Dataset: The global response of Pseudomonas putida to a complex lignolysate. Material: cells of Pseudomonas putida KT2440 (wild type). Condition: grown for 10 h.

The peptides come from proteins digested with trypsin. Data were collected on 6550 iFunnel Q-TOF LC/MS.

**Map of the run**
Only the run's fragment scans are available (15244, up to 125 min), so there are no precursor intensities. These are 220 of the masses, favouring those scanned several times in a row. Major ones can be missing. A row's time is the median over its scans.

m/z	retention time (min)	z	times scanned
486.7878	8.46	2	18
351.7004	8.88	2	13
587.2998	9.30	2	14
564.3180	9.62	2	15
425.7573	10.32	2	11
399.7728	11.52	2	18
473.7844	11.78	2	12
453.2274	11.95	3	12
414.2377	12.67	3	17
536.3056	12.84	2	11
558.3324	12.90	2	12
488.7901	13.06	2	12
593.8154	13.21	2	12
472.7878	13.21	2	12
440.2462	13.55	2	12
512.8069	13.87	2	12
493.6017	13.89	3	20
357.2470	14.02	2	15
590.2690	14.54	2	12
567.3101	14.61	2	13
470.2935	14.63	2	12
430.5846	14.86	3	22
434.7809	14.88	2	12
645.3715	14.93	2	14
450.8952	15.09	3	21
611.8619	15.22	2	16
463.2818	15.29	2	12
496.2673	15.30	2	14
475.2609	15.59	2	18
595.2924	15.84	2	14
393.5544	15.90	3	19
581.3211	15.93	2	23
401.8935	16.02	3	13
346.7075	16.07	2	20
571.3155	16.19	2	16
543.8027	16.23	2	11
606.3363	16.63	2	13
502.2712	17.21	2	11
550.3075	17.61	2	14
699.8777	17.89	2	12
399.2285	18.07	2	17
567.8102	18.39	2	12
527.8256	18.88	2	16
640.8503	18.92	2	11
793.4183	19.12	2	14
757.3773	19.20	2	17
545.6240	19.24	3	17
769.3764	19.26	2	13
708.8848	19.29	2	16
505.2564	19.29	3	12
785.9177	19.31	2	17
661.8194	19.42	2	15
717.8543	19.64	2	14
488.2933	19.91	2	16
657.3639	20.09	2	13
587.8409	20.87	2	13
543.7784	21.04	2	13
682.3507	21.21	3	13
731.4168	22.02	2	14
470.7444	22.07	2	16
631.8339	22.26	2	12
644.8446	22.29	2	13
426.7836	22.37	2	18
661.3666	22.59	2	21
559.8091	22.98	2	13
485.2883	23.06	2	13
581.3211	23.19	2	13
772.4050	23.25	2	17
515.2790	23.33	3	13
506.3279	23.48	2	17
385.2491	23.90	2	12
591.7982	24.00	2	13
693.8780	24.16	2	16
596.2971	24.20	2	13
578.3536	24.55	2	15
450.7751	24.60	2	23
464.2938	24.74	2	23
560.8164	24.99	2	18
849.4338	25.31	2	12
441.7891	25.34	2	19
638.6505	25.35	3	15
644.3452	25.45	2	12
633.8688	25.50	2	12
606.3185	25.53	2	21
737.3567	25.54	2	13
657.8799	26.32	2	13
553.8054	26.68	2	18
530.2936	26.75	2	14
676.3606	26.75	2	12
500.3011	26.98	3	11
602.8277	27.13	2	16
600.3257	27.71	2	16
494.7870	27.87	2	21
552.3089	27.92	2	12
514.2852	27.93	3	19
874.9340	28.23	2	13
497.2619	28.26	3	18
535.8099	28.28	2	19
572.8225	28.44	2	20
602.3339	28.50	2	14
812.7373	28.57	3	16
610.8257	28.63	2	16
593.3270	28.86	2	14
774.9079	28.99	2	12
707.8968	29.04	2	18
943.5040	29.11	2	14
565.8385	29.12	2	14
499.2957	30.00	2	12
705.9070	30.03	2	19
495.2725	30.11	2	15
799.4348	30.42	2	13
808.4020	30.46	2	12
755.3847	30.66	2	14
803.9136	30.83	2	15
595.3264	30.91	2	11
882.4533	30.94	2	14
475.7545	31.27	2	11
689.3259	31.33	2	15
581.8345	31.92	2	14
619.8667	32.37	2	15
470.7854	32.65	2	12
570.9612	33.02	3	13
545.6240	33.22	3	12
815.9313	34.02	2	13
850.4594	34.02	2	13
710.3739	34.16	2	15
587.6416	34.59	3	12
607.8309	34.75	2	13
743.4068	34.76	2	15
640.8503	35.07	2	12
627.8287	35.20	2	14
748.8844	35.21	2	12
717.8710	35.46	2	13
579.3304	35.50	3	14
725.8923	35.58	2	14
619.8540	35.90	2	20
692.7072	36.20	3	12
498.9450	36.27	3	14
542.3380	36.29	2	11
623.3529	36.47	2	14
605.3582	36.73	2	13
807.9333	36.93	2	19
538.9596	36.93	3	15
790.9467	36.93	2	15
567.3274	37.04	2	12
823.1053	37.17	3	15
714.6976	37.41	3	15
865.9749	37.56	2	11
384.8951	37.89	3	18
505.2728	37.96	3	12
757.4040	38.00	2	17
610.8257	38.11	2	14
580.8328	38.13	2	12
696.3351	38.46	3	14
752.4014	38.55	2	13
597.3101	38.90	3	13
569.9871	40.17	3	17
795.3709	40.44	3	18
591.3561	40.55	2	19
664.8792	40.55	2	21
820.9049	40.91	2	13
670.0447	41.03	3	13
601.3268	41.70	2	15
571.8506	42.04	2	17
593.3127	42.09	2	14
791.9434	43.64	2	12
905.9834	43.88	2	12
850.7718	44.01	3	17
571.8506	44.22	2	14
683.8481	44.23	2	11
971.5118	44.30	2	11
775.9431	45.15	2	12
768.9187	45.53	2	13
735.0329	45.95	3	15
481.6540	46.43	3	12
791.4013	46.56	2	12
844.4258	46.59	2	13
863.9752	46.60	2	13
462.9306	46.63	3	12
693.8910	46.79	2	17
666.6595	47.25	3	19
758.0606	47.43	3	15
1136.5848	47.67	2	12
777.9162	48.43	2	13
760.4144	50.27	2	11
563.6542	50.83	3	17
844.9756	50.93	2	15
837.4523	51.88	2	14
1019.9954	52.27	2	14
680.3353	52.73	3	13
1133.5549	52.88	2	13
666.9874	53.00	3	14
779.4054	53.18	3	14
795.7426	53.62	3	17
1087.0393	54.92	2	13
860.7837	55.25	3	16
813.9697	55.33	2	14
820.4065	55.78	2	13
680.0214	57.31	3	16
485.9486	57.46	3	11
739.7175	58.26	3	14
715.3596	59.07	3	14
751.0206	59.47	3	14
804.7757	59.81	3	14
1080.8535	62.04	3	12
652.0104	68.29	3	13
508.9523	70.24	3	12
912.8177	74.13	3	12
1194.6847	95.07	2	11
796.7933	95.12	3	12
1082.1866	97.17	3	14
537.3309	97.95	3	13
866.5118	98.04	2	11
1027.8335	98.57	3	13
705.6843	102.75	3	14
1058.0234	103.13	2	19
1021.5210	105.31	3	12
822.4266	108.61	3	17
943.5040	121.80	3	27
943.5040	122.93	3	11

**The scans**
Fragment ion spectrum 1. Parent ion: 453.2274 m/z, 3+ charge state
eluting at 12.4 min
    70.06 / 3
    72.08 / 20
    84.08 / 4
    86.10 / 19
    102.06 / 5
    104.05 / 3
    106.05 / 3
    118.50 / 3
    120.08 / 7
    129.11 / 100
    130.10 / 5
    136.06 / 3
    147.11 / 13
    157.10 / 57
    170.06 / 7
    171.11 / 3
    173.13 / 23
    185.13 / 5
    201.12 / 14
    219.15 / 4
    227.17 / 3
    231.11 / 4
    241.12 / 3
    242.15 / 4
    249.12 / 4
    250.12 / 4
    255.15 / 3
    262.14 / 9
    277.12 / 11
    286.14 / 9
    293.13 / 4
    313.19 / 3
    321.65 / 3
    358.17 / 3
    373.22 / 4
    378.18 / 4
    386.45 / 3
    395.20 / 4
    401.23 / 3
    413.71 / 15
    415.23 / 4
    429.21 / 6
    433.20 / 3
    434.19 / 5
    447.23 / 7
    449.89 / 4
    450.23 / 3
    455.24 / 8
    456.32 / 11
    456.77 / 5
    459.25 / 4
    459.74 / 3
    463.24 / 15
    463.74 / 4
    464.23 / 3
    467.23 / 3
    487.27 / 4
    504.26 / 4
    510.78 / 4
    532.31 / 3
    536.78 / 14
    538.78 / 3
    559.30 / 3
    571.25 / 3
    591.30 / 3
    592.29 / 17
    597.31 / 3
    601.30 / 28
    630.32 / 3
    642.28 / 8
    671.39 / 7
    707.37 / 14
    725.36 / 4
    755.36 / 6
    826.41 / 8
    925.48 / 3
Peak labels:
147.11 → y1+ +K
262.14 → y2+ +D
434.19 → y4+ +GD
571.25 → y5+ +H
642.28 → y6+ +A
321.65 → y6++
755.36 → y7+ +L
378.18 → y7++
826.41 → y8+ +A
413.71 → y8++
925.48 → y9+ +V
463.24 → y9++
536.78 → y10++ +F
601.30 → y11++ +E
157.10 → b2+ +GV
286.14 → b3+ +E
433.20 → b4+ +F
592.29 → y11-H2O++
447.23 → parent-H2O+++
171.11 → int(VA)
185.13 → int(AL)
72.08 → V immonium
84.08 → K-NH3 immonium
86.10 → L/I immonium
102.06 → E immonium
120.08 → F immonium
ID: GVEFVALAHGDDK
Reliability: secure, 99%
From: Large ribosomal subunit protein bL25 (rplY, Q88PX7)

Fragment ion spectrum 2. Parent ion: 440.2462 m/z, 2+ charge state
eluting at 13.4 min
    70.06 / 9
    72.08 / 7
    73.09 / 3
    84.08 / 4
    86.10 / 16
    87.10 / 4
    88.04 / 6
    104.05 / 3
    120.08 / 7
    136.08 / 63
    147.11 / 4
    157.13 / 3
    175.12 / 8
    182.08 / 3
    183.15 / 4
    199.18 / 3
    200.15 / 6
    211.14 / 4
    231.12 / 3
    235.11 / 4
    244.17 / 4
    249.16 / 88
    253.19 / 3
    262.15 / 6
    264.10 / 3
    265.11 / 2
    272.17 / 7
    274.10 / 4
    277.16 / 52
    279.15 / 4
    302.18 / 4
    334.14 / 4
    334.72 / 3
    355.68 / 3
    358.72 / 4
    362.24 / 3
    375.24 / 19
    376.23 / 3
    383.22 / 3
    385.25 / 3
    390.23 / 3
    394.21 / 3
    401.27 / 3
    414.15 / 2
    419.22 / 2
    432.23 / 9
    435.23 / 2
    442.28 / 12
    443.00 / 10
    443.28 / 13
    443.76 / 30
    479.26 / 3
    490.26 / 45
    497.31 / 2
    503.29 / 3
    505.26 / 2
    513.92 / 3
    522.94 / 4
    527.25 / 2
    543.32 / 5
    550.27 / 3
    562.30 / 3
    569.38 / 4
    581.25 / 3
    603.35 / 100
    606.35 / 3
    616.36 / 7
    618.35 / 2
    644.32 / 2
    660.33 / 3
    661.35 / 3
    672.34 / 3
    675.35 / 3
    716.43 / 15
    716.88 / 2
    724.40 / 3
Peak labels:
175.12 → y1+ +R
262.15 → y2+ +S
375.24 → y3+ +L
490.26 → y4+ +D
603.35 → y5+ +L
302.18 → y5++
716.43 → y6+ +L
358.72 → y6++
277.16 → b2+ +YL
390.23 → b3+ +L
505.26 → b4+ +D
618.35 → b5+ +L
249.16 → a2+
362.24 → a3+
86.10 → L/I immonium
88.04 → D immonium
136.08 → Y immonium
87.10 → L/I immonium 13C
ID: YLLDLSR
Reliability: secure, 99%
From: Ornithine carbamoyltransferase, catabolic (arcB, Q88P53)

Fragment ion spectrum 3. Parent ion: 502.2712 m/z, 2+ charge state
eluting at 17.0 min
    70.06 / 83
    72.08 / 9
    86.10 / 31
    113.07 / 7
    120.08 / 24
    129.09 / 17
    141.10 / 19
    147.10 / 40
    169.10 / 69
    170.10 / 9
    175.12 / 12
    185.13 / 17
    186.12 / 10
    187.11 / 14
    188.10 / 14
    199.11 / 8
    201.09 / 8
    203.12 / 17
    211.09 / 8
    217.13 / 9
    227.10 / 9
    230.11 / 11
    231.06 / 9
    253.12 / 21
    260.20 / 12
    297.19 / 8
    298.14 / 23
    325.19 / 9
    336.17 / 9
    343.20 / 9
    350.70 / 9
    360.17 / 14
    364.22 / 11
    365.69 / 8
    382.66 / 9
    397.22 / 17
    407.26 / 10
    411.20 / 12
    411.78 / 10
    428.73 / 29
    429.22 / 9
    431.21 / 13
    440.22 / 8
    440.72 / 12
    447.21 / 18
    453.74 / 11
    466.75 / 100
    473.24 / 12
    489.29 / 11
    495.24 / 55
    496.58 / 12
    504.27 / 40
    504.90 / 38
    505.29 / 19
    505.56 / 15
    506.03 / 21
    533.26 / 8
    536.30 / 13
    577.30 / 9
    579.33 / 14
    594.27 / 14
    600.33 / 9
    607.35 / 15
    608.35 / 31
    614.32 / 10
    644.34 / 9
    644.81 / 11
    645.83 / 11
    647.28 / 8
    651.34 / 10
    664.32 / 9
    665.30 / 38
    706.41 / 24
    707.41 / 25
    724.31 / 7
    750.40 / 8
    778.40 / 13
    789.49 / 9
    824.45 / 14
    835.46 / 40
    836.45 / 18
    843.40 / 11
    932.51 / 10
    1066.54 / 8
Peak labels:
260.20 → y2+ +LK
407.26 → y3+ +F
536.30 → y4+ +E
607.35 → y5+ +A
706.41 → y6+ +V
835.46 → y7+ +E
932.51 → y8+ +P
466.75 → y8++
169.10 → b2+ +AP
298.14 → b3+ +E
397.22 → b4+ +V
141.10 → a2+
70.06 → P immonium
72.08 → V immonium
86.10 → L/I immonium
120.08 → F immonium
ID: APEVAEFLK
Reliability: secure, 99%
From: Choline / betaine / carnitine ABC transporter-substrate binding protein BetX (betX, Q88M34)

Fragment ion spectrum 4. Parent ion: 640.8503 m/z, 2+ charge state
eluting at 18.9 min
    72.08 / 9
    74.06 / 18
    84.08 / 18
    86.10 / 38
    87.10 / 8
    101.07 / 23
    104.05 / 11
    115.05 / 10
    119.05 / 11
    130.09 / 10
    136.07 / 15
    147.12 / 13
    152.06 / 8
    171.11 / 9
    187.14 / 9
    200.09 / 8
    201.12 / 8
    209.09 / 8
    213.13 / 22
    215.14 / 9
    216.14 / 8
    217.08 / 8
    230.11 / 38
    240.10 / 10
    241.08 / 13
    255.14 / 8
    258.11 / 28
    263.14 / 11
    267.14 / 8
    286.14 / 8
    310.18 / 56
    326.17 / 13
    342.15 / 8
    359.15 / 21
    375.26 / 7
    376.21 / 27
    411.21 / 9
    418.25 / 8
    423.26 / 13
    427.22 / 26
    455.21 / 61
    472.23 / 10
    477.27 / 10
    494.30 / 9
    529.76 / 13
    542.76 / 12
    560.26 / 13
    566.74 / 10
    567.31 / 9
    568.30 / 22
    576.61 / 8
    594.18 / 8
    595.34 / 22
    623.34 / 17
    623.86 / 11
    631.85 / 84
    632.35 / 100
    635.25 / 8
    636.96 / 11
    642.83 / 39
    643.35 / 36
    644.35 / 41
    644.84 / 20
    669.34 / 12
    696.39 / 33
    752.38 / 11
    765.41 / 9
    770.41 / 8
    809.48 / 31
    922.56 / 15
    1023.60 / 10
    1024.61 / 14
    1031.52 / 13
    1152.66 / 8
Peak labels:
147.12 → y1+ +K
310.18 → y2+ +Y
423.26 → y3+ +I
494.30 → y4+ +A
595.34 → y5+ +T
696.39 → y6+ +T
809.48 → y7+ +L
922.56 → y8+ +L
1023.60 → y9+ +T
1152.66 → y10+ +E
258.11 → b2+ +QE
359.15 → b3+ +T
472.23 → b4+ +L
130.09 → y1-NH3+
477.27 → y4-NH3+
240.10 → b2-H2O+
241.08 → b2-NH3+
455.21 → b4-NH3+
567.31 → b5-H2O+
568.30 → b5-NH3+
669.34 → b6-NH3+
770.41 → b7-NH3+
101.07 → a1+
230.11 → a2+
631.85 → parent-H2O++
632.35 → parent-NH3++
187.14 → int(TL-CO)
215.14 → int(TL)
74.06 → T immonium
84.08 → K-NH3 immonium
86.10 → L/I immonium
136.07 → Y immonium
ID: QETLLTTAIYK
Reliability: secure, 99%
From: Arginine deiminase (arcA, Q88P52)

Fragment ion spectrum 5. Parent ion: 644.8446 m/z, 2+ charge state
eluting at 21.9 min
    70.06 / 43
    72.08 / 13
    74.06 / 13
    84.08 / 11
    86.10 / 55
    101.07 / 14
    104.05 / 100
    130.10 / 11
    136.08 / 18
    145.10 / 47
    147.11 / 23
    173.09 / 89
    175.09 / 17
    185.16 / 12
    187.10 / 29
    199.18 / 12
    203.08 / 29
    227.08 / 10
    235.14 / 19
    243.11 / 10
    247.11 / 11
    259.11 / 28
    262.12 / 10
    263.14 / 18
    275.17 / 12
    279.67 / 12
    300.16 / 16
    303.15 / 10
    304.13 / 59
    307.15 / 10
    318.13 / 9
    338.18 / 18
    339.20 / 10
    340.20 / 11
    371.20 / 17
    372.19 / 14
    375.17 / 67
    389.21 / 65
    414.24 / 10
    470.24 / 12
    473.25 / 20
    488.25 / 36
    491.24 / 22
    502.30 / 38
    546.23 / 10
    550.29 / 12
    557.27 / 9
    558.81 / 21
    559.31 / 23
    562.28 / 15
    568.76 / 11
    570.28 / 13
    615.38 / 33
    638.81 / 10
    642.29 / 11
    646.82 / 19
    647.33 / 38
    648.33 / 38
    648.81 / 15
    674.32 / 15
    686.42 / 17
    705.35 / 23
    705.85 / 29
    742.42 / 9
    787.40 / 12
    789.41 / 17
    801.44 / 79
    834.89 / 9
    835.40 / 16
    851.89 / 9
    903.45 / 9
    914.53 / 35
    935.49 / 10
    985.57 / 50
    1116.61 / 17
Peak labels:
147.11 → y1+ +K
275.17 → y2+ +Q
389.21 → y3+ +N
502.30 → y4+ +I
615.38 → y5+ +I
686.42 → y6+ +A
801.44 → y7+ +D
914.53 → y8+ +I
985.57 → y9+ +A
1116.61 → y10+ +M
558.81 → y10++
173.09 → b2+ +TA
304.13 → b3+ +M
375.17 → b4+ +A
488.25 → b5+ +I
787.40 → b8+ +DAI
550.29 → y10-NH3++
470.24 → b5-H2O+
74.06 → a1+
145.10 → a2+
175.09 → int(AM-CO)
203.08 → int(AM)
243.11 → int(NQ)
84.08 → K-NH3 immonium
86.10 → L/I immonium
101.07 → Q immonium
104.05 → M immonium
559.31 → y10++ 13C
ID: TAMAIDAIINQK
Reliability: secure, 99%
From: ATP synthase subunit alpha (atpA, Q88BX2)

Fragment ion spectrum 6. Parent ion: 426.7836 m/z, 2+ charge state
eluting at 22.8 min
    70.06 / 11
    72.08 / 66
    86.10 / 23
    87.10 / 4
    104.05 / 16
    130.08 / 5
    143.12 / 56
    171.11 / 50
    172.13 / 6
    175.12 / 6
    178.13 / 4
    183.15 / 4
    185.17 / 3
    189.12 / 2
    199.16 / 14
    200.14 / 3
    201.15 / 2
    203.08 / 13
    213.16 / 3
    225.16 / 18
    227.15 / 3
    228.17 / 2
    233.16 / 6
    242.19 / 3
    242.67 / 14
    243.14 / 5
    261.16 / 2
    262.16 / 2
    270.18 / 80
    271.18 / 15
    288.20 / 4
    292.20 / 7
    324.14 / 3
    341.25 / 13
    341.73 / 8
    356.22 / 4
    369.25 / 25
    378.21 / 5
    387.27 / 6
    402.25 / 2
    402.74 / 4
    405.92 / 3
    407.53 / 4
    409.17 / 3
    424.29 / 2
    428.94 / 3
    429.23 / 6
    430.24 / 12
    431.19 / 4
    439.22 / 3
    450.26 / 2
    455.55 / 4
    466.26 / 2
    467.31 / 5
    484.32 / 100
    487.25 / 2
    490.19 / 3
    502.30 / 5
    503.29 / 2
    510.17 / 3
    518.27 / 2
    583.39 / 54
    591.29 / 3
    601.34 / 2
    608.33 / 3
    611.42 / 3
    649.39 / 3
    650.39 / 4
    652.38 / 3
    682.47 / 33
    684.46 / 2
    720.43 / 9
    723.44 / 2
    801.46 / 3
Peak labels:
175.12 → y1+ +R
288.20 → y2+ +L
387.27 → y3+ +V
484.32 → y4+ +P
242.67 → y4++
583.39 → y5+ +V
292.20 → y5++
682.47 → y6+ +V
341.73 → y6++
171.11 → b2+ +GL
270.18 → b3+ +V
369.25 → b4+ +V
271.18 → y2-NH3+
143.12 → a2+
242.19 → a3+
341.25 → a4+
72.08 → V immonium
86.10 → L/I immonium
ID: GLVVPVLR
Reliability: secure, 98%
From: Dihydrolipoyllysine-residue succinyltransferase component of 2-oxoglutarate dehydrogenase complex (sucB, Q88FB0)

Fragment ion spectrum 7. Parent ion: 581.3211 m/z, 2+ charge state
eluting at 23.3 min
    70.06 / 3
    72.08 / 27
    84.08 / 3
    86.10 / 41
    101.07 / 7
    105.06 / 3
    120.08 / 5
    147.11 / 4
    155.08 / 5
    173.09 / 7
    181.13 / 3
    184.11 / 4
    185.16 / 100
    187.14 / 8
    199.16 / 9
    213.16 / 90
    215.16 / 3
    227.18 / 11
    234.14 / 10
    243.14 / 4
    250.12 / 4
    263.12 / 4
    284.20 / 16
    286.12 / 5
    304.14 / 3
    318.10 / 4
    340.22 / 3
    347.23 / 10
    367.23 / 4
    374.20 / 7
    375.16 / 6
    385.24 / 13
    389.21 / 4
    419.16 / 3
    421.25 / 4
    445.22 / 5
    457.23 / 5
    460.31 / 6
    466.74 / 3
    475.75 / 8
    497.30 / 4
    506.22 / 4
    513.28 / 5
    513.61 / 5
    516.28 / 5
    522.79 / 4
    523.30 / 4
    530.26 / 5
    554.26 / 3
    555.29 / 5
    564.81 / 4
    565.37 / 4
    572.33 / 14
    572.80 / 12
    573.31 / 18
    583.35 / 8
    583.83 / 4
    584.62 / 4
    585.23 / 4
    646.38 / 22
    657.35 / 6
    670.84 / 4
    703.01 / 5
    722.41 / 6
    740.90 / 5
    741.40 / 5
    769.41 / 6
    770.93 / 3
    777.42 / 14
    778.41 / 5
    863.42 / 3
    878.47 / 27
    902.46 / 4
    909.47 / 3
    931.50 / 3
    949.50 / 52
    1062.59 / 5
Peak labels:
147.11 → y1+ +K
234.14 → y2+ +S
347.23 → y3+ +L
460.31 → y4+ +L
646.38 → y6+ +GE
777.42 → y7+ +M
389.21 → y7++
878.47 → y8+ +T
949.50 → y9+ +A
1062.59 → y10+ +L
213.16 → b2+ +VL
284.20 → b3+ +A
385.24 → b4+ +T
516.28 → b5+ +M
573.31 → b6+ +G
931.50 → y9-H2O+
466.74 → y9-NH3++
522.79 → y10-H2O++
367.23 → b4-H2O+
555.29 → b6-H2O+
185.16 → a2+
572.33 → parent-H2O++
155.08 → int(AT-H2O)
173.09 → int(AT)
227.18 → int(LL)
419.16 → int(TMGE)
72.08 → V immonium
86.10 → L/I immonium
ID: VLATMGELLSK
Reliability: probable, 90%
From: Agglutination protein (tolC, Q88EE6)

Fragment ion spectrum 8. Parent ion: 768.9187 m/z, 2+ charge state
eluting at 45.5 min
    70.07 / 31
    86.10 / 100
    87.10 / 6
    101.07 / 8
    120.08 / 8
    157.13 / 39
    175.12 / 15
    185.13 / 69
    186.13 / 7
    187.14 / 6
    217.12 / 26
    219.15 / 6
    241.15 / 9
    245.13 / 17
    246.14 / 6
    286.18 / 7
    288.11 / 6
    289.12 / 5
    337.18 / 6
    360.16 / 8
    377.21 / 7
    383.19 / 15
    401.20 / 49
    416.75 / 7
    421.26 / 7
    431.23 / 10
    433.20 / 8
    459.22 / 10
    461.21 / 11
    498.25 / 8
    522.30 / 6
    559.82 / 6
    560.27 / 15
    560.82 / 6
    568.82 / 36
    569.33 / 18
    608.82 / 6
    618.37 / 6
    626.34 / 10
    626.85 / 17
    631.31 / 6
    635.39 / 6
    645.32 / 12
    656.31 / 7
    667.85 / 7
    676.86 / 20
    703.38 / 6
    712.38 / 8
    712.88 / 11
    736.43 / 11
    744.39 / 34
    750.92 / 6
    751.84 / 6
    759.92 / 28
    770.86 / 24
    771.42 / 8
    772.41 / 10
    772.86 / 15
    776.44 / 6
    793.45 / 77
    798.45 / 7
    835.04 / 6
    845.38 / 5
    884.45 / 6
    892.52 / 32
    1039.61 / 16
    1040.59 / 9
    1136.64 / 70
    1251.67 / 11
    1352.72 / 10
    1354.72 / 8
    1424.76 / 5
Peak labels:
175.12 → y1+ +R
421.26 → y3+ +FV
522.30 → y4+ +T
635.39 → y5+ +L
736.43 → y6+ +T
793.45 → y7+ +G
892.52 → y8+ +V
1039.61 → y9+ +F
1136.64 → y10+ +P
568.82 → y10++
1251.67 → y11+ +D
626.34 → y11++
1352.72 → y12+ +T
676.86 → y12++
712.38 → y13++ +A
185.13 → b2+ +IA
286.18 → b3+ +T
401.20 → b4+ +D
498.25 → b5+ +P
645.32 → b6+ +F
744.39 → b7+ +V
618.37 → y5-NH3+
776.44 → y7-NH3+
559.82 → y10-H2O++
667.85 → y12-H2O++
703.38 → y13-H2O++
383.19 → b4-H2O+
884.45 → b9-H2O+
759.92 → parent-H2O++
245.13 → int(PF)
360.16 → int(DPF)
459.22 → int(DPFV)
70.07 → P immonium
86.10 → L/I immonium
120.08 → F immonium
712.88 → y13++ 13C
ID: IATDPFVGTLTFVR
Reliability: secure, 99%
From: Elongation factor G 1 (fusA, Q88QN8)

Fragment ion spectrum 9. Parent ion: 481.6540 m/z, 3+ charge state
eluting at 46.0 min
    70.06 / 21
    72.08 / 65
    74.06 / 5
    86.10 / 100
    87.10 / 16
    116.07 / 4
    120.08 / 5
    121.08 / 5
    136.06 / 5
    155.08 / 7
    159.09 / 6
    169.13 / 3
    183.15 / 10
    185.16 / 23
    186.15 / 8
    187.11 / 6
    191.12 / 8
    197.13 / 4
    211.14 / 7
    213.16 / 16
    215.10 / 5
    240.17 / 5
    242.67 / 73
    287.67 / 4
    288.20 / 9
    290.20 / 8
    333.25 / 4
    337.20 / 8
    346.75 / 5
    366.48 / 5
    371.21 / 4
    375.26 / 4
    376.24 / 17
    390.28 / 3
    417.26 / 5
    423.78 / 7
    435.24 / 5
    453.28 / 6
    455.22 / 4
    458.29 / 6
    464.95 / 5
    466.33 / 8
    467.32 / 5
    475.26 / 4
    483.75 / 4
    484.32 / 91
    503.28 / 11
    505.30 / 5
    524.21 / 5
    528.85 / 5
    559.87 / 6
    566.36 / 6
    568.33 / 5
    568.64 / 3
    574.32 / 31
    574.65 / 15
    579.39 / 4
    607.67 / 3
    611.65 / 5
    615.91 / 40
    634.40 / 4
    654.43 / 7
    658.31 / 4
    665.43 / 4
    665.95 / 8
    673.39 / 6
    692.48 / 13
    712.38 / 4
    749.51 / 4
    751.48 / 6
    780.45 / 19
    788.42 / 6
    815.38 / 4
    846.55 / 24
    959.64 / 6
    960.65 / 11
Peak labels:
288.20 → y2+ +IR
484.32 → y4+ +PV
242.67 → y4++
654.43 → y6+ +GL
751.48 → y7+ +P
376.24 → y7++
615.91 → y11++
665.43 → y12++ +V
213.16 → b2+ +LV
579.39 → b5+ +LRP
290.20 → b5++
692.48 → b6+ +L
346.75 → b6++
846.55 → b8+ +PG
423.78 → b8++
959.64 → b9+ +L
528.85 → b10++ +P
185.16 → a2+
155.08 → int(PG)
183.15 → int(PL-CO)
197.13 → int(PV)
211.14 → int(PL)
70.06 → P immonium
72.08 → V immonium
86.10 → L/I immonium
87.10 → L/I immonium 13C
ID: LVLRPLPGLPVIR
Reliability: secure, 99%
From: Succinate dehydrogenase iron-sulfur subunit (sdhB, Q88FA8)

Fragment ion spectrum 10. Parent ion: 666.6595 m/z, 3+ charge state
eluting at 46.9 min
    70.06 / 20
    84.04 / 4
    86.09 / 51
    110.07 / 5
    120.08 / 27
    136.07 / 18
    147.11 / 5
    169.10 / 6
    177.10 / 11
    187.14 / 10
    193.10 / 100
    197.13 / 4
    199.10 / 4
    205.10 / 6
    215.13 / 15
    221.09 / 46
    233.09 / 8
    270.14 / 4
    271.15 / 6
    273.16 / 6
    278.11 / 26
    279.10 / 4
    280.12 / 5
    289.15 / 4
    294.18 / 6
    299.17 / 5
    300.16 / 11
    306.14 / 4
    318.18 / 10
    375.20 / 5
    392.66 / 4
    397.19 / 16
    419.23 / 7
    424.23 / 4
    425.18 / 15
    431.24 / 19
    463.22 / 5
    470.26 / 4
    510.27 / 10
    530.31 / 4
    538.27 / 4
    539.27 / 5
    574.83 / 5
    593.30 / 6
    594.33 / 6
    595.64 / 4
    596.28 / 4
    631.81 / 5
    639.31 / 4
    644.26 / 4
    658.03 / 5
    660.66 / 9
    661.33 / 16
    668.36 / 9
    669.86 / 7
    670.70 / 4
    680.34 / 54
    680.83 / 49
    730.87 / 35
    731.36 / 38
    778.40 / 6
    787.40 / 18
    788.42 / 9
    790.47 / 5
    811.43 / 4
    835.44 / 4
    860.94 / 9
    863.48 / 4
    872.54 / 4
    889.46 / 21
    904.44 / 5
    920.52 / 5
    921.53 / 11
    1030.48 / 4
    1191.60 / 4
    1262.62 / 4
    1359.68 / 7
Peak labels:
147.11 → y1+ +K
294.18 → y2+ +F
431.24 → y3+ +H
530.31 → y4+ +V
790.47 → y6+ +LF
539.27 → y9++ +GDD
1191.60 → y11+ +GG
1262.62 → y12+ +A
631.81 → y12++
1359.68 → y13+ +P
680.34 → y13++
730.87 → y14++ +T
787.40 → y15++ +I
860.94 → y16++ +F
889.46 → y17++ +G
593.30 → y17+++
221.09 → b2+ +GY
278.11 → b3+ +G
425.18 → b4+ +F
538.27 → b5+ +I
639.31 → b6+ +T
778.40 → y15-H2O++
193.10 → a2+
397.19 → a4+
510.27 → a5+
660.66 → parent-H2O+++
177.10 → int(GF-CO)
205.10 → int(GF)
270.14 → int(TPA)
318.18 → int(GFI)
419.23 → int(GFIT)
70.06 → P immonium
86.09 → L/I immonium
110.07 → H immonium
120.08 → F immonium
136.07 → Y immonium
731.36 → y14++ 13C
ID: GYGFITPAGGGDDLFVHFK
Reliability: secure, 99%
From: Nucleic acid cold-shock chaperone (cspA-II, Q88K29)

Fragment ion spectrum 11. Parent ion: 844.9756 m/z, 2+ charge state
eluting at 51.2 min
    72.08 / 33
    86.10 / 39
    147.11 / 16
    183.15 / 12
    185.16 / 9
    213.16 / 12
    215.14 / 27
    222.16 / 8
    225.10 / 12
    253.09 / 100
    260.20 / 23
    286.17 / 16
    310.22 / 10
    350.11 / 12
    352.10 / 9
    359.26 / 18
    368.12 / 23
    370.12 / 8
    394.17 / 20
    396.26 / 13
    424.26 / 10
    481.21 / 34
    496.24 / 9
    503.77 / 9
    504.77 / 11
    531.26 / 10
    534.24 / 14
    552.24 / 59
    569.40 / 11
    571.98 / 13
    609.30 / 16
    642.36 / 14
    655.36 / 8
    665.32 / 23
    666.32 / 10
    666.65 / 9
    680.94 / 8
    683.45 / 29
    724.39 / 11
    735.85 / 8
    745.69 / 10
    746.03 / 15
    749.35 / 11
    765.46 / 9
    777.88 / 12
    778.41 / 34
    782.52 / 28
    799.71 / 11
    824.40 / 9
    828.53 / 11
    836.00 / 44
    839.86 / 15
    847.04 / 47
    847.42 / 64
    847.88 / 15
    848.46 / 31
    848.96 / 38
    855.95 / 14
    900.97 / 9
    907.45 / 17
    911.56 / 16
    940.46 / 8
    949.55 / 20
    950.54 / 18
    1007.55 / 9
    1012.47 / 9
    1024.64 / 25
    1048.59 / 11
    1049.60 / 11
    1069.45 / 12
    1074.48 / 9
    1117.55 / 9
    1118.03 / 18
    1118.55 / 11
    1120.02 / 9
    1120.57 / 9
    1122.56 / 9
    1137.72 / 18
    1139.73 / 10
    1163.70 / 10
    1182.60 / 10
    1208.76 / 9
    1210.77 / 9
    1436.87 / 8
Peak labels:
147.11 → y1+ +K
260.20 → y2+ +I
359.26 → y3+ +V
569.40 → y5+ +PL
683.45 → y6+ +N
782.52 → y7+ +V
911.56 → y8+ +E
1024.64 → y9+ +L
1137.72 → y10+ +L
1208.76 → y11+ +A
1436.87 → y13+ +DL
253.09 → b2+ +DH
368.12 → b3+ +D
481.21 → b4+ +L
552.24 → b5+ +A
665.32 → b6+ +L
778.41 → b7+ +L
907.45 → b8+ +E
503.77 → b9++ +V
1120.57 → b10+ +N
609.30 → b11++ +P
350.11 → b3-H2O+
534.24 → b5-H2O+
225.10 → a2+
185.16 → int(LV-CO)
213.16 → int(LV)
424.26 → int(VNPL)
72.08 → V immonium
86.10 → L/I immonium
ID: DHDLALLEVNPLVIK
Reliability: secure, 99%
From: Succinate--CoA ligase [ADP-forming] subunit beta (sucC, Q88FB2)

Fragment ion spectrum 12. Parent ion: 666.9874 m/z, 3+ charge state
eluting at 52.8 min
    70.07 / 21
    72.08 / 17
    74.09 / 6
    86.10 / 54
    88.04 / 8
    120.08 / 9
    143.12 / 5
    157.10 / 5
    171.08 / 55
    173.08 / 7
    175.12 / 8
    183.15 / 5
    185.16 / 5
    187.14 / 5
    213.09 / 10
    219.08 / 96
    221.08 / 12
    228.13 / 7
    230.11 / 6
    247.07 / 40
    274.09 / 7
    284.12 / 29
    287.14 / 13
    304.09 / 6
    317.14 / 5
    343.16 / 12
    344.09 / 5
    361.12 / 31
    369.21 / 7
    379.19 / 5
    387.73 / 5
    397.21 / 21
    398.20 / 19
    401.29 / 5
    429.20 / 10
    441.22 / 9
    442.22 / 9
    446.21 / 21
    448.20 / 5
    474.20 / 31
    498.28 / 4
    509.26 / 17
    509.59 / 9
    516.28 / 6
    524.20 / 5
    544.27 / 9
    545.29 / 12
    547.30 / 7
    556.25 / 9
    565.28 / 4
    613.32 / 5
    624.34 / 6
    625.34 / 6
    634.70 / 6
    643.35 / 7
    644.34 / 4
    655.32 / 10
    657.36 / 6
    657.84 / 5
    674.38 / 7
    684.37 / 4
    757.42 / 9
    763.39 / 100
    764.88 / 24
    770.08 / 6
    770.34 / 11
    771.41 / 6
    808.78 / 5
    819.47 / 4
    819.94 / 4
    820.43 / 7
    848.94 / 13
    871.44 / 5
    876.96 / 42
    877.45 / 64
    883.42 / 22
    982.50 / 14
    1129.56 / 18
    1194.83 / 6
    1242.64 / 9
Peak labels:
175.12 → y1+ +R
441.22 → y3+ +HE
556.25 → y4+ +D
655.32 → y5+ +V
770.34 → y6+ +D
883.42 → y7+ +I
442.22 → y7++
982.50 → y8+ +V
1129.56 → y9+ +F
565.28 → y9++
1242.64 → y10+ +L
657.36 → y11++ +A
763.39 → y13++ +PD
819.94 → y14++ +L
876.96 → y16++ +GG
247.07 → b2+ +DM
304.09 → b3+ +G
361.12 → b4+ +G
474.20 → b5+ +L
613.32 → y10-NH3++
88.04 → a1+
219.08 → a2+
446.21 → a5+
213.09 → int(PD)
228.13 → int(GGL)
284.12 → int(PDA)
397.21 → int(LPDA)
544.27 → int(PDALF)
643.35 → int(PDALFV)
70.07 → P immonium
72.08 → V immonium
86.10 → L/I immonium
120.08 → F immonium
ID: DMGGLPDALFVIDVDHER
Reliability: secure, 99%
From: Small ribosomal subunit protein uS2 (rpsB, Q88MI0)

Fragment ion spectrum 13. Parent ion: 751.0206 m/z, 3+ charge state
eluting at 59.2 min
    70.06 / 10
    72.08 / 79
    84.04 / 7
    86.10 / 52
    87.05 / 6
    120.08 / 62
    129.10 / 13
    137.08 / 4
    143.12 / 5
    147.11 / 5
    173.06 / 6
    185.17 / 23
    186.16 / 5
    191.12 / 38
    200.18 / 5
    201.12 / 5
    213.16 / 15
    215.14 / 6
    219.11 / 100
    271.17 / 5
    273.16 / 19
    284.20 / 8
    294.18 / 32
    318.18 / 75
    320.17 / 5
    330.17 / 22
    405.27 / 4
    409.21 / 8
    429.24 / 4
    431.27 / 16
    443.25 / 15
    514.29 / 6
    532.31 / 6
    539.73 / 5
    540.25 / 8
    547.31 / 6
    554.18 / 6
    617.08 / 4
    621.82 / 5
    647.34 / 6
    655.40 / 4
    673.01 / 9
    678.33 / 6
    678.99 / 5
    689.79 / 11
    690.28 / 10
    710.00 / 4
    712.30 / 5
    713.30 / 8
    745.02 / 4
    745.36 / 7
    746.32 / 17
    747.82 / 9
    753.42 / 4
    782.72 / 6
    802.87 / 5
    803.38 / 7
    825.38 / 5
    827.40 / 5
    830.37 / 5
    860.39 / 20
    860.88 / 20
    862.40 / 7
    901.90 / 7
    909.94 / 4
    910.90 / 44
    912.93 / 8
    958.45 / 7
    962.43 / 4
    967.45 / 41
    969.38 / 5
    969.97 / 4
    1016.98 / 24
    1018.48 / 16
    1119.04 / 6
Peak labels:
147.11 → y1+ +K
294.18 → y2+ +F
409.21 → y3+ +D
540.25 → y4+ +M
712.30 → y6+ +GD
825.38 → y7+ +L
962.43 → y8+ +H
689.79 → y12++
746.32 → y13++ +L
802.87 → y14++ +I
860.39 → y15++ +D
910.90 → y16++ +T
967.45 → y17++ +L
1016.98 → y18++ +V
219.11 → b2+ +FA
318.18 → b3+ +V
431.27 → b4+ +L
532.31 → b5+ +T
647.34 → b6+ +D
129.10 → y1-H2O+
901.90 → y16-H2O++
958.45 → y17-H2O++
912.93 → b17-H2O++
191.12 → a2+
745.02 → parent-H2O+++
745.36 → parent-NH3+++
173.06 → int(GD)
185.17 → int(VL-CO)
213.16 → int(VL)
284.20 → int(AVL)
330.17 → int(LTD)
72.08 → V immonium
84.04 → E-H2O immonium
86.10 → L/I immonium
120.08 → F immonium
803.38 → y14++ 13C
ID: FAVLTDILGDEDHLGDMDFK
Reliability: secure, 99%
From: Polyribonucleotide nucleotidyltransferase (pnp, Q88DW0)

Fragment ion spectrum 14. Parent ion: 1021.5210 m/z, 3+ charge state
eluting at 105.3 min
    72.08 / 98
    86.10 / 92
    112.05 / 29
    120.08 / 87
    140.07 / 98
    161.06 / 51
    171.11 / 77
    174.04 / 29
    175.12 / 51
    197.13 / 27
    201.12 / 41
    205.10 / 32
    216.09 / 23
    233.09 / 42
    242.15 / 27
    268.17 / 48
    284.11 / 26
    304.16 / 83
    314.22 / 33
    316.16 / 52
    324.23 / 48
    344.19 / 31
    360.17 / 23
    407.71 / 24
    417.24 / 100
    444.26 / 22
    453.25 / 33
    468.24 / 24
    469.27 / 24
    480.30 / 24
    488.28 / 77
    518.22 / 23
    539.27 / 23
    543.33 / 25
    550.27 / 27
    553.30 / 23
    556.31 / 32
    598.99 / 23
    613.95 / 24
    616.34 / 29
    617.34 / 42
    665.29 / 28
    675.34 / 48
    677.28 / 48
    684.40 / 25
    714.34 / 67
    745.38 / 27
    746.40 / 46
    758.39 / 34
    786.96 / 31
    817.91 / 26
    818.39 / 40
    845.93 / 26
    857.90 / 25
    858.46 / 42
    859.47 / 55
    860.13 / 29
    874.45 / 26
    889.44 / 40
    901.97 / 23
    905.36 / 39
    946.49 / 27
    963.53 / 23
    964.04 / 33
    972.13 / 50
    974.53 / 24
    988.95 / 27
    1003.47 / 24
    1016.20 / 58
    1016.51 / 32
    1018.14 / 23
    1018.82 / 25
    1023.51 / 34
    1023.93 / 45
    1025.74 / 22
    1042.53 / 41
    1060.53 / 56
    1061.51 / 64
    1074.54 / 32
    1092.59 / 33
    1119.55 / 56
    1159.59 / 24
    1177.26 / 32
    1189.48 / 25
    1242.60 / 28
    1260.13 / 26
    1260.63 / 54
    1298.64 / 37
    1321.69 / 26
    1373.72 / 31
Peak labels:
175.12 → y1+ +R
304.16 → y2+ +E
417.24 → y3+ +I
488.28 → y4+ +A
616.34 → y5+ +Q
745.38 → y6+ +E
858.46 → y7+ +I
1060.53 → y9+ +DS
1159.59 → y10+ +V
1260.63 → y11+ +T
1373.72 → y12+ +L
874.45 → y16++
171.11 → b2+ +GL
242.15 → b3+ +A
469.27 → b5+ +QV
556.31 → b6+ +S
1119.55 → b11+
539.27 → b6-NH3+
1298.64 → b13-NH3+
268.17 → int(PVA)
72.08 → V immonium
86.10 → L/I immonium
120.08 → F immonium
ID: GLAQVSMEFGVPVAFGVLTVDSIEQAIER
Reliability: secure, 99%
From: 6,7-dimethyl-8-ribityllumazine synthase (ribH, Q88QH6)

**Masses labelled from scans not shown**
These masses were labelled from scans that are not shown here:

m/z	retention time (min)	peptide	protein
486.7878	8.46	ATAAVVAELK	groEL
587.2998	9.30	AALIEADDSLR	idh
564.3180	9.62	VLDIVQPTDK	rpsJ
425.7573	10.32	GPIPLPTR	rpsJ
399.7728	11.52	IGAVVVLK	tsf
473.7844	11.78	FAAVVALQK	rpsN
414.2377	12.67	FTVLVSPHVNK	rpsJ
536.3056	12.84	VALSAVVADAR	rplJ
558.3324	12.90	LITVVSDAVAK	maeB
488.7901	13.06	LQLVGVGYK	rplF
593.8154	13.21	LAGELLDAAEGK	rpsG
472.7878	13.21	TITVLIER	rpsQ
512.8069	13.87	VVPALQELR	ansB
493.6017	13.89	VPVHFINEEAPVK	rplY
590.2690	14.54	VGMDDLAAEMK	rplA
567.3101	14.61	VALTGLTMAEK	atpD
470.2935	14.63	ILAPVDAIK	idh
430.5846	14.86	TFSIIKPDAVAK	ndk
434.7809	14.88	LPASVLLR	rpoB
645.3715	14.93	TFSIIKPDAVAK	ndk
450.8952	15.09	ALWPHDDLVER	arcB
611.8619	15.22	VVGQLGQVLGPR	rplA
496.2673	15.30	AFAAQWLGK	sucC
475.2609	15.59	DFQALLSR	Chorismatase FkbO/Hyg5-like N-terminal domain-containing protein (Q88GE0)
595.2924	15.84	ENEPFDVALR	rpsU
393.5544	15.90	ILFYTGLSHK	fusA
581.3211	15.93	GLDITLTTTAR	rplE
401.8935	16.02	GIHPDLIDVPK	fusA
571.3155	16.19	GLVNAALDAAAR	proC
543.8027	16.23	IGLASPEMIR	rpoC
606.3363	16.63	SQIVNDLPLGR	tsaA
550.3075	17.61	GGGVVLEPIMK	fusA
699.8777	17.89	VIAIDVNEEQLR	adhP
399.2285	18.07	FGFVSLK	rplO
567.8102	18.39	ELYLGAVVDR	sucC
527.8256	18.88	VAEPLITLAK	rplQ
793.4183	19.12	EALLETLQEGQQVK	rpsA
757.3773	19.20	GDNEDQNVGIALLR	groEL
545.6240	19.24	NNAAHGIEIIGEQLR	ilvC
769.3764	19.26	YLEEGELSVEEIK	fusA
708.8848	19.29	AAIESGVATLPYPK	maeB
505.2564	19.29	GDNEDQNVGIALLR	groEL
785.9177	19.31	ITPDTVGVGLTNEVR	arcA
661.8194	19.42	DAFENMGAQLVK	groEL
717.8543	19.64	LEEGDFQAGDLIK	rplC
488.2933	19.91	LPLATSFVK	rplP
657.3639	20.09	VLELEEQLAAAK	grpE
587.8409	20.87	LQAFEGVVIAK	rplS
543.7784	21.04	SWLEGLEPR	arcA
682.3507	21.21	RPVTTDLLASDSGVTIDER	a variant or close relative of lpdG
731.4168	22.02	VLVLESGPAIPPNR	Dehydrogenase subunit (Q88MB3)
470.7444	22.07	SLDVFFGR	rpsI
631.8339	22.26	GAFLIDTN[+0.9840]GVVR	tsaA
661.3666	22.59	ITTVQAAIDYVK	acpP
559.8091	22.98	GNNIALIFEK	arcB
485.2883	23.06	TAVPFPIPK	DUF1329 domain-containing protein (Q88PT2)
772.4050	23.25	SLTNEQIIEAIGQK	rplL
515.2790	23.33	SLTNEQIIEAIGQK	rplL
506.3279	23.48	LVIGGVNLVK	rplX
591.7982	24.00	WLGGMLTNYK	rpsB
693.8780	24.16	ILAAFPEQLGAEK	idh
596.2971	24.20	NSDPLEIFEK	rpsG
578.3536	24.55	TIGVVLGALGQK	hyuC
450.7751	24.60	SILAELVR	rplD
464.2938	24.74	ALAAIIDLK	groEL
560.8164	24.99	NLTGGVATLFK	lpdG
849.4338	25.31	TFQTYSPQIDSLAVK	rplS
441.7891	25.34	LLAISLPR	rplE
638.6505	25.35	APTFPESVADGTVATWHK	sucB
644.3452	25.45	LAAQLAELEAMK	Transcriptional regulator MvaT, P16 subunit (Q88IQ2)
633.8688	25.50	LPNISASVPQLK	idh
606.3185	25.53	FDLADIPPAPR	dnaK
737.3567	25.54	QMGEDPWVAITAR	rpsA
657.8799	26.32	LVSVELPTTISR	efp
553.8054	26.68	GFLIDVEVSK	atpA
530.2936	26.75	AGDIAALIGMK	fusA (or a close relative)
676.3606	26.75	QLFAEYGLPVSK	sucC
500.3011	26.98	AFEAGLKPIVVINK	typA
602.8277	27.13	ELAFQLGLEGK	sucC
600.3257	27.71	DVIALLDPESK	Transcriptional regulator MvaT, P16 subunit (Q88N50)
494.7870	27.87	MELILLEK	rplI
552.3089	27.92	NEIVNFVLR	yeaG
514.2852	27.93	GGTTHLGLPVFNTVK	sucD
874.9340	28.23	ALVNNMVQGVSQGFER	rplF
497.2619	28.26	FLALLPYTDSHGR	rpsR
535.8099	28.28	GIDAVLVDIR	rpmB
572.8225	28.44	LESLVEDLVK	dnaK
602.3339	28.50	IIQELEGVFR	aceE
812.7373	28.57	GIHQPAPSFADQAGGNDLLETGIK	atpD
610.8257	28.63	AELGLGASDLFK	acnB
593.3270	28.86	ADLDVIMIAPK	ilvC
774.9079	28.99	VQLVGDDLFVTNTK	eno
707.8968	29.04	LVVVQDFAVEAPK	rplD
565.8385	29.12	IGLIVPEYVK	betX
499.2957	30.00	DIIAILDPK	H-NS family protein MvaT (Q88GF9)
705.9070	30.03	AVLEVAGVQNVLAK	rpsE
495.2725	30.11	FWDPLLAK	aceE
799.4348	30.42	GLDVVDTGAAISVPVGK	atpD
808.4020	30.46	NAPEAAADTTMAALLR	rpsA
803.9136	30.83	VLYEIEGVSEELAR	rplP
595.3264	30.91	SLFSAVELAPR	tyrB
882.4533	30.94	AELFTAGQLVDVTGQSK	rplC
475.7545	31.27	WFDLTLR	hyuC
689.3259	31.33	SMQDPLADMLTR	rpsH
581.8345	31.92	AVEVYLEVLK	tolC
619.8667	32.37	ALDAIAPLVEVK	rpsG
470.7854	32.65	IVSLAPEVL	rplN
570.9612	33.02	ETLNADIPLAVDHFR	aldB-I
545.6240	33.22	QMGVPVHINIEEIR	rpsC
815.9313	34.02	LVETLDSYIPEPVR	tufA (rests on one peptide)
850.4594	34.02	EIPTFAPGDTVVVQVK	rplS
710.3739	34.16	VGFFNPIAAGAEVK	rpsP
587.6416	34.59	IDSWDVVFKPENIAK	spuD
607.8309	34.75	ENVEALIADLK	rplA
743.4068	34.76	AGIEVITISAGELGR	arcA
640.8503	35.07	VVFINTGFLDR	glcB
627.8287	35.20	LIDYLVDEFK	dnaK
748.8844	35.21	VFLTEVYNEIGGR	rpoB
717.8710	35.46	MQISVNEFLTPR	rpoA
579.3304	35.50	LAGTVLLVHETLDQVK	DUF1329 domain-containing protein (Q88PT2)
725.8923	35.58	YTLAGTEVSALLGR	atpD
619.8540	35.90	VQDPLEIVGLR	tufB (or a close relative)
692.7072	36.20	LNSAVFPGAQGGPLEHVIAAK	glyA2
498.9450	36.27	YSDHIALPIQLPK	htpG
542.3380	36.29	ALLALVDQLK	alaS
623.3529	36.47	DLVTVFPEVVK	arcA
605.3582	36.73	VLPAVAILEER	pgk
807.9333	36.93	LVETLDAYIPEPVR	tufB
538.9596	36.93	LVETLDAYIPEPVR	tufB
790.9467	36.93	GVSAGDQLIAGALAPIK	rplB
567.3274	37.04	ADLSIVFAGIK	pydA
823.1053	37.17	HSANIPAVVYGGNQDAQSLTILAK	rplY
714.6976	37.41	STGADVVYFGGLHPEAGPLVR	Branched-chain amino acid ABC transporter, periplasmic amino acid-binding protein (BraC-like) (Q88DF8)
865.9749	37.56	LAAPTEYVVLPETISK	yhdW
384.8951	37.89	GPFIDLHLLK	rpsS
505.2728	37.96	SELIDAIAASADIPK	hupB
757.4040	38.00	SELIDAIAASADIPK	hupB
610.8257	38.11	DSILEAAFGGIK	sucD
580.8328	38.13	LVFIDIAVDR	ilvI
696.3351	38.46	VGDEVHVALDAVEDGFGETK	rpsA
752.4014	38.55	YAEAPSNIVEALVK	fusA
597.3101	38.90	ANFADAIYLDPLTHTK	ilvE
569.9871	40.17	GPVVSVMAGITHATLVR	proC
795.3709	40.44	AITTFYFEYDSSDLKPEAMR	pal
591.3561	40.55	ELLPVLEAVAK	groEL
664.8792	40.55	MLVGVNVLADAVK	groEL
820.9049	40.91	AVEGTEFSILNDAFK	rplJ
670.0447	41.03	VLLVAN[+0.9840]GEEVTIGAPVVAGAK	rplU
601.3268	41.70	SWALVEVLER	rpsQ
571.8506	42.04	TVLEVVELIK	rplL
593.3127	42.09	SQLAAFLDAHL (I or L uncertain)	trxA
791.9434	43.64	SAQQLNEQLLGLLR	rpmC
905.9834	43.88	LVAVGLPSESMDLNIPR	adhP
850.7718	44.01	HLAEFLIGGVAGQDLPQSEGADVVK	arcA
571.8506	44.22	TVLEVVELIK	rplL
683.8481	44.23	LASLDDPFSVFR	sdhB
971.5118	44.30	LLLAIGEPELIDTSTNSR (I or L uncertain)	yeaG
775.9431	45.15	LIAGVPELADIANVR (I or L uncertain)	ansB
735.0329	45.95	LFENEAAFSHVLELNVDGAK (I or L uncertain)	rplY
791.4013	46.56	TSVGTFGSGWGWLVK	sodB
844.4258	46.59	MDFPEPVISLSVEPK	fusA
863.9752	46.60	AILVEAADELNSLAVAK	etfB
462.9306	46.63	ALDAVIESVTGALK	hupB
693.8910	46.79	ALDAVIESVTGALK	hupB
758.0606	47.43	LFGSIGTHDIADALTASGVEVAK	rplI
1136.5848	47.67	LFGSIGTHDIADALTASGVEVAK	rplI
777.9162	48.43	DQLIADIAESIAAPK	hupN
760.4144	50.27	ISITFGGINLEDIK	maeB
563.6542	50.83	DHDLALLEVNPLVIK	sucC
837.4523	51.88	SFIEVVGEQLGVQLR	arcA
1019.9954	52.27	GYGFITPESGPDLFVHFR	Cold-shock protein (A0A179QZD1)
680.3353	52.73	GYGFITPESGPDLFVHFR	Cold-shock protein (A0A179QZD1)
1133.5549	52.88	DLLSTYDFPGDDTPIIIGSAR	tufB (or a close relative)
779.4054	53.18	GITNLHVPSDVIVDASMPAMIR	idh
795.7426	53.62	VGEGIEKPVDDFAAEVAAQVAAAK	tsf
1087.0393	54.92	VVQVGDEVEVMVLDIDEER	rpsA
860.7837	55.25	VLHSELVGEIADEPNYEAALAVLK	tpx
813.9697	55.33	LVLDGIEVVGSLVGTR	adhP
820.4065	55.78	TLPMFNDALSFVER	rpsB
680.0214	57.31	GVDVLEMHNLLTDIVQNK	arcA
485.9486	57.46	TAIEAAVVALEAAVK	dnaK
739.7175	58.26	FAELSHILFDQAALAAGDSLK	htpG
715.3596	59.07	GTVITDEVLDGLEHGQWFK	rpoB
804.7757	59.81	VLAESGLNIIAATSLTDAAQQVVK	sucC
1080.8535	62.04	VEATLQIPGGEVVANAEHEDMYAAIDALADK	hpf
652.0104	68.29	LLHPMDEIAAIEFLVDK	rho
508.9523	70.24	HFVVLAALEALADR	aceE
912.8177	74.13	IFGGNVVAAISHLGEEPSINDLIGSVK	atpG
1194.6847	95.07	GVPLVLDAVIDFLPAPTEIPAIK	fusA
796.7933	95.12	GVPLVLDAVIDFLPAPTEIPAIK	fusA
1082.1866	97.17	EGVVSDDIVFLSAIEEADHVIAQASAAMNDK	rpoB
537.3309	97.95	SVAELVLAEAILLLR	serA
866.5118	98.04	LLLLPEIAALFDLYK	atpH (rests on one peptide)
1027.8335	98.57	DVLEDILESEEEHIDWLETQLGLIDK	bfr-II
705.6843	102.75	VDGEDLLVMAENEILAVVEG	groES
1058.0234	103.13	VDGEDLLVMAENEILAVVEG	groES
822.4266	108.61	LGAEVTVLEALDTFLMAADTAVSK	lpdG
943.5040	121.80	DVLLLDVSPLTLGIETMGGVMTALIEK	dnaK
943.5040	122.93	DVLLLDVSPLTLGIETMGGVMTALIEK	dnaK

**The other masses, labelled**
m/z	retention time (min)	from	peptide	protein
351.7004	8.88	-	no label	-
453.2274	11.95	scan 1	GVEFVALAHGDDK	rplY
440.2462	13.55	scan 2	YLLDLSR	arcB
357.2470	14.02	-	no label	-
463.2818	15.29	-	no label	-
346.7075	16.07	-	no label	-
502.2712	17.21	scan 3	APEVAEFLK	betX
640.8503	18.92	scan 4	QETLLTTAIYK	arcA
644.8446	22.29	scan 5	TAMAIDAIINQK	atpA
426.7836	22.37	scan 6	GLVVPVLR	sucB
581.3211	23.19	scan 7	VLATMGELLSK	tolC
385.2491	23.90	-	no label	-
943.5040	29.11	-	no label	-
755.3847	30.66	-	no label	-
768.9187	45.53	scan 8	IATDPFVGTLTFVR	fusA
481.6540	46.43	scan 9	LVLRPLPGLPVIR	sdhB
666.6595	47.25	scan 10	GYGFITPAGGGDDLFVHFK	cspA-II
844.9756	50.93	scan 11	DHDLALLEVNPLVIK	sucC
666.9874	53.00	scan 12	DMGGLPDALFVIDVDHER	rpsB
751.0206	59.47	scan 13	FAVLTDILGDEDHLGDMDFK	pnp
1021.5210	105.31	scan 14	GLAQVSMEFGVPVAFGVLTVDSIEQAIER	ribH

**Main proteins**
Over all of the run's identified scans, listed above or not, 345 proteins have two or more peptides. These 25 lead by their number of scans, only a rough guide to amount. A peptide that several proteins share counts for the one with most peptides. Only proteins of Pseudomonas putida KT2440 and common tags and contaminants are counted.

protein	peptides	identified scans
Elongation factor Tu-B (tufB, Q88QN7)	15	687
Chaperonin GroEL (groEL, Q88N55)	25	396
Elongation factor G 1 (fusA, Q88QN8)	31	304
30S ribosomal protein S1 (rpsA, Q88M03)	19	275
ATP synthase subunit beta (atpD, Q88BX4)	18	255
Chaperone protein DnaK (dnaK, Q88DU2)	26	226
DNA-directed RNA polymerase subunit beta (rpoB, Q88QP2)	31	211
DNA-directed RNA polymerase subunit beta' (rpoC, Q88QP1)	31	183
Arginine deiminase (arcA, Q88P52)	13	173
Pyruvate dehydrogenase E1 component (aceE, Q88QZ5)	23	158
Trigger factor (tig, Q88KJ1)	20	154
Succinate--CoA ligase [ADP-forming] subunit beta (sucC, Q88FB2)	13	148
Isocitrate dehydrogenase [NADP] (idh, Q88FS1)	25	145
alcohol dehydrogenase (adhP, Q88G86)	10	131
ATP synthase subunit alpha (atpA, Q88BX2)	21	130
Dihydrolipoyl dehydrogenase (lpdG, P31052)	12	129
Aconitate hydratase B (acnB, Q88KF1)	21	121
Elongation factor Ts (tsf, Q88MH9)	11	119
Large ribosomal subunit protein bL12 (rplL, P0A157)	6	117
Large ribosomal subunit protein bL25 (rplY, Q88PX7)	8	116
Succinate--CoA ligase [ADP-forming] subunit alpha (sucD, Q88FB3)	10	115
Protein kinase (yeaG, Q88QU0)	16	112
NADP-dependent malic enzyme (maeB, Q88CU5)	14	111
Large ribosomal subunit protein uL1 (rplA, Q88QP4)	11	103
D-3-phosphoglycerate dehydrogenase (serA, Q88CM5)	7	100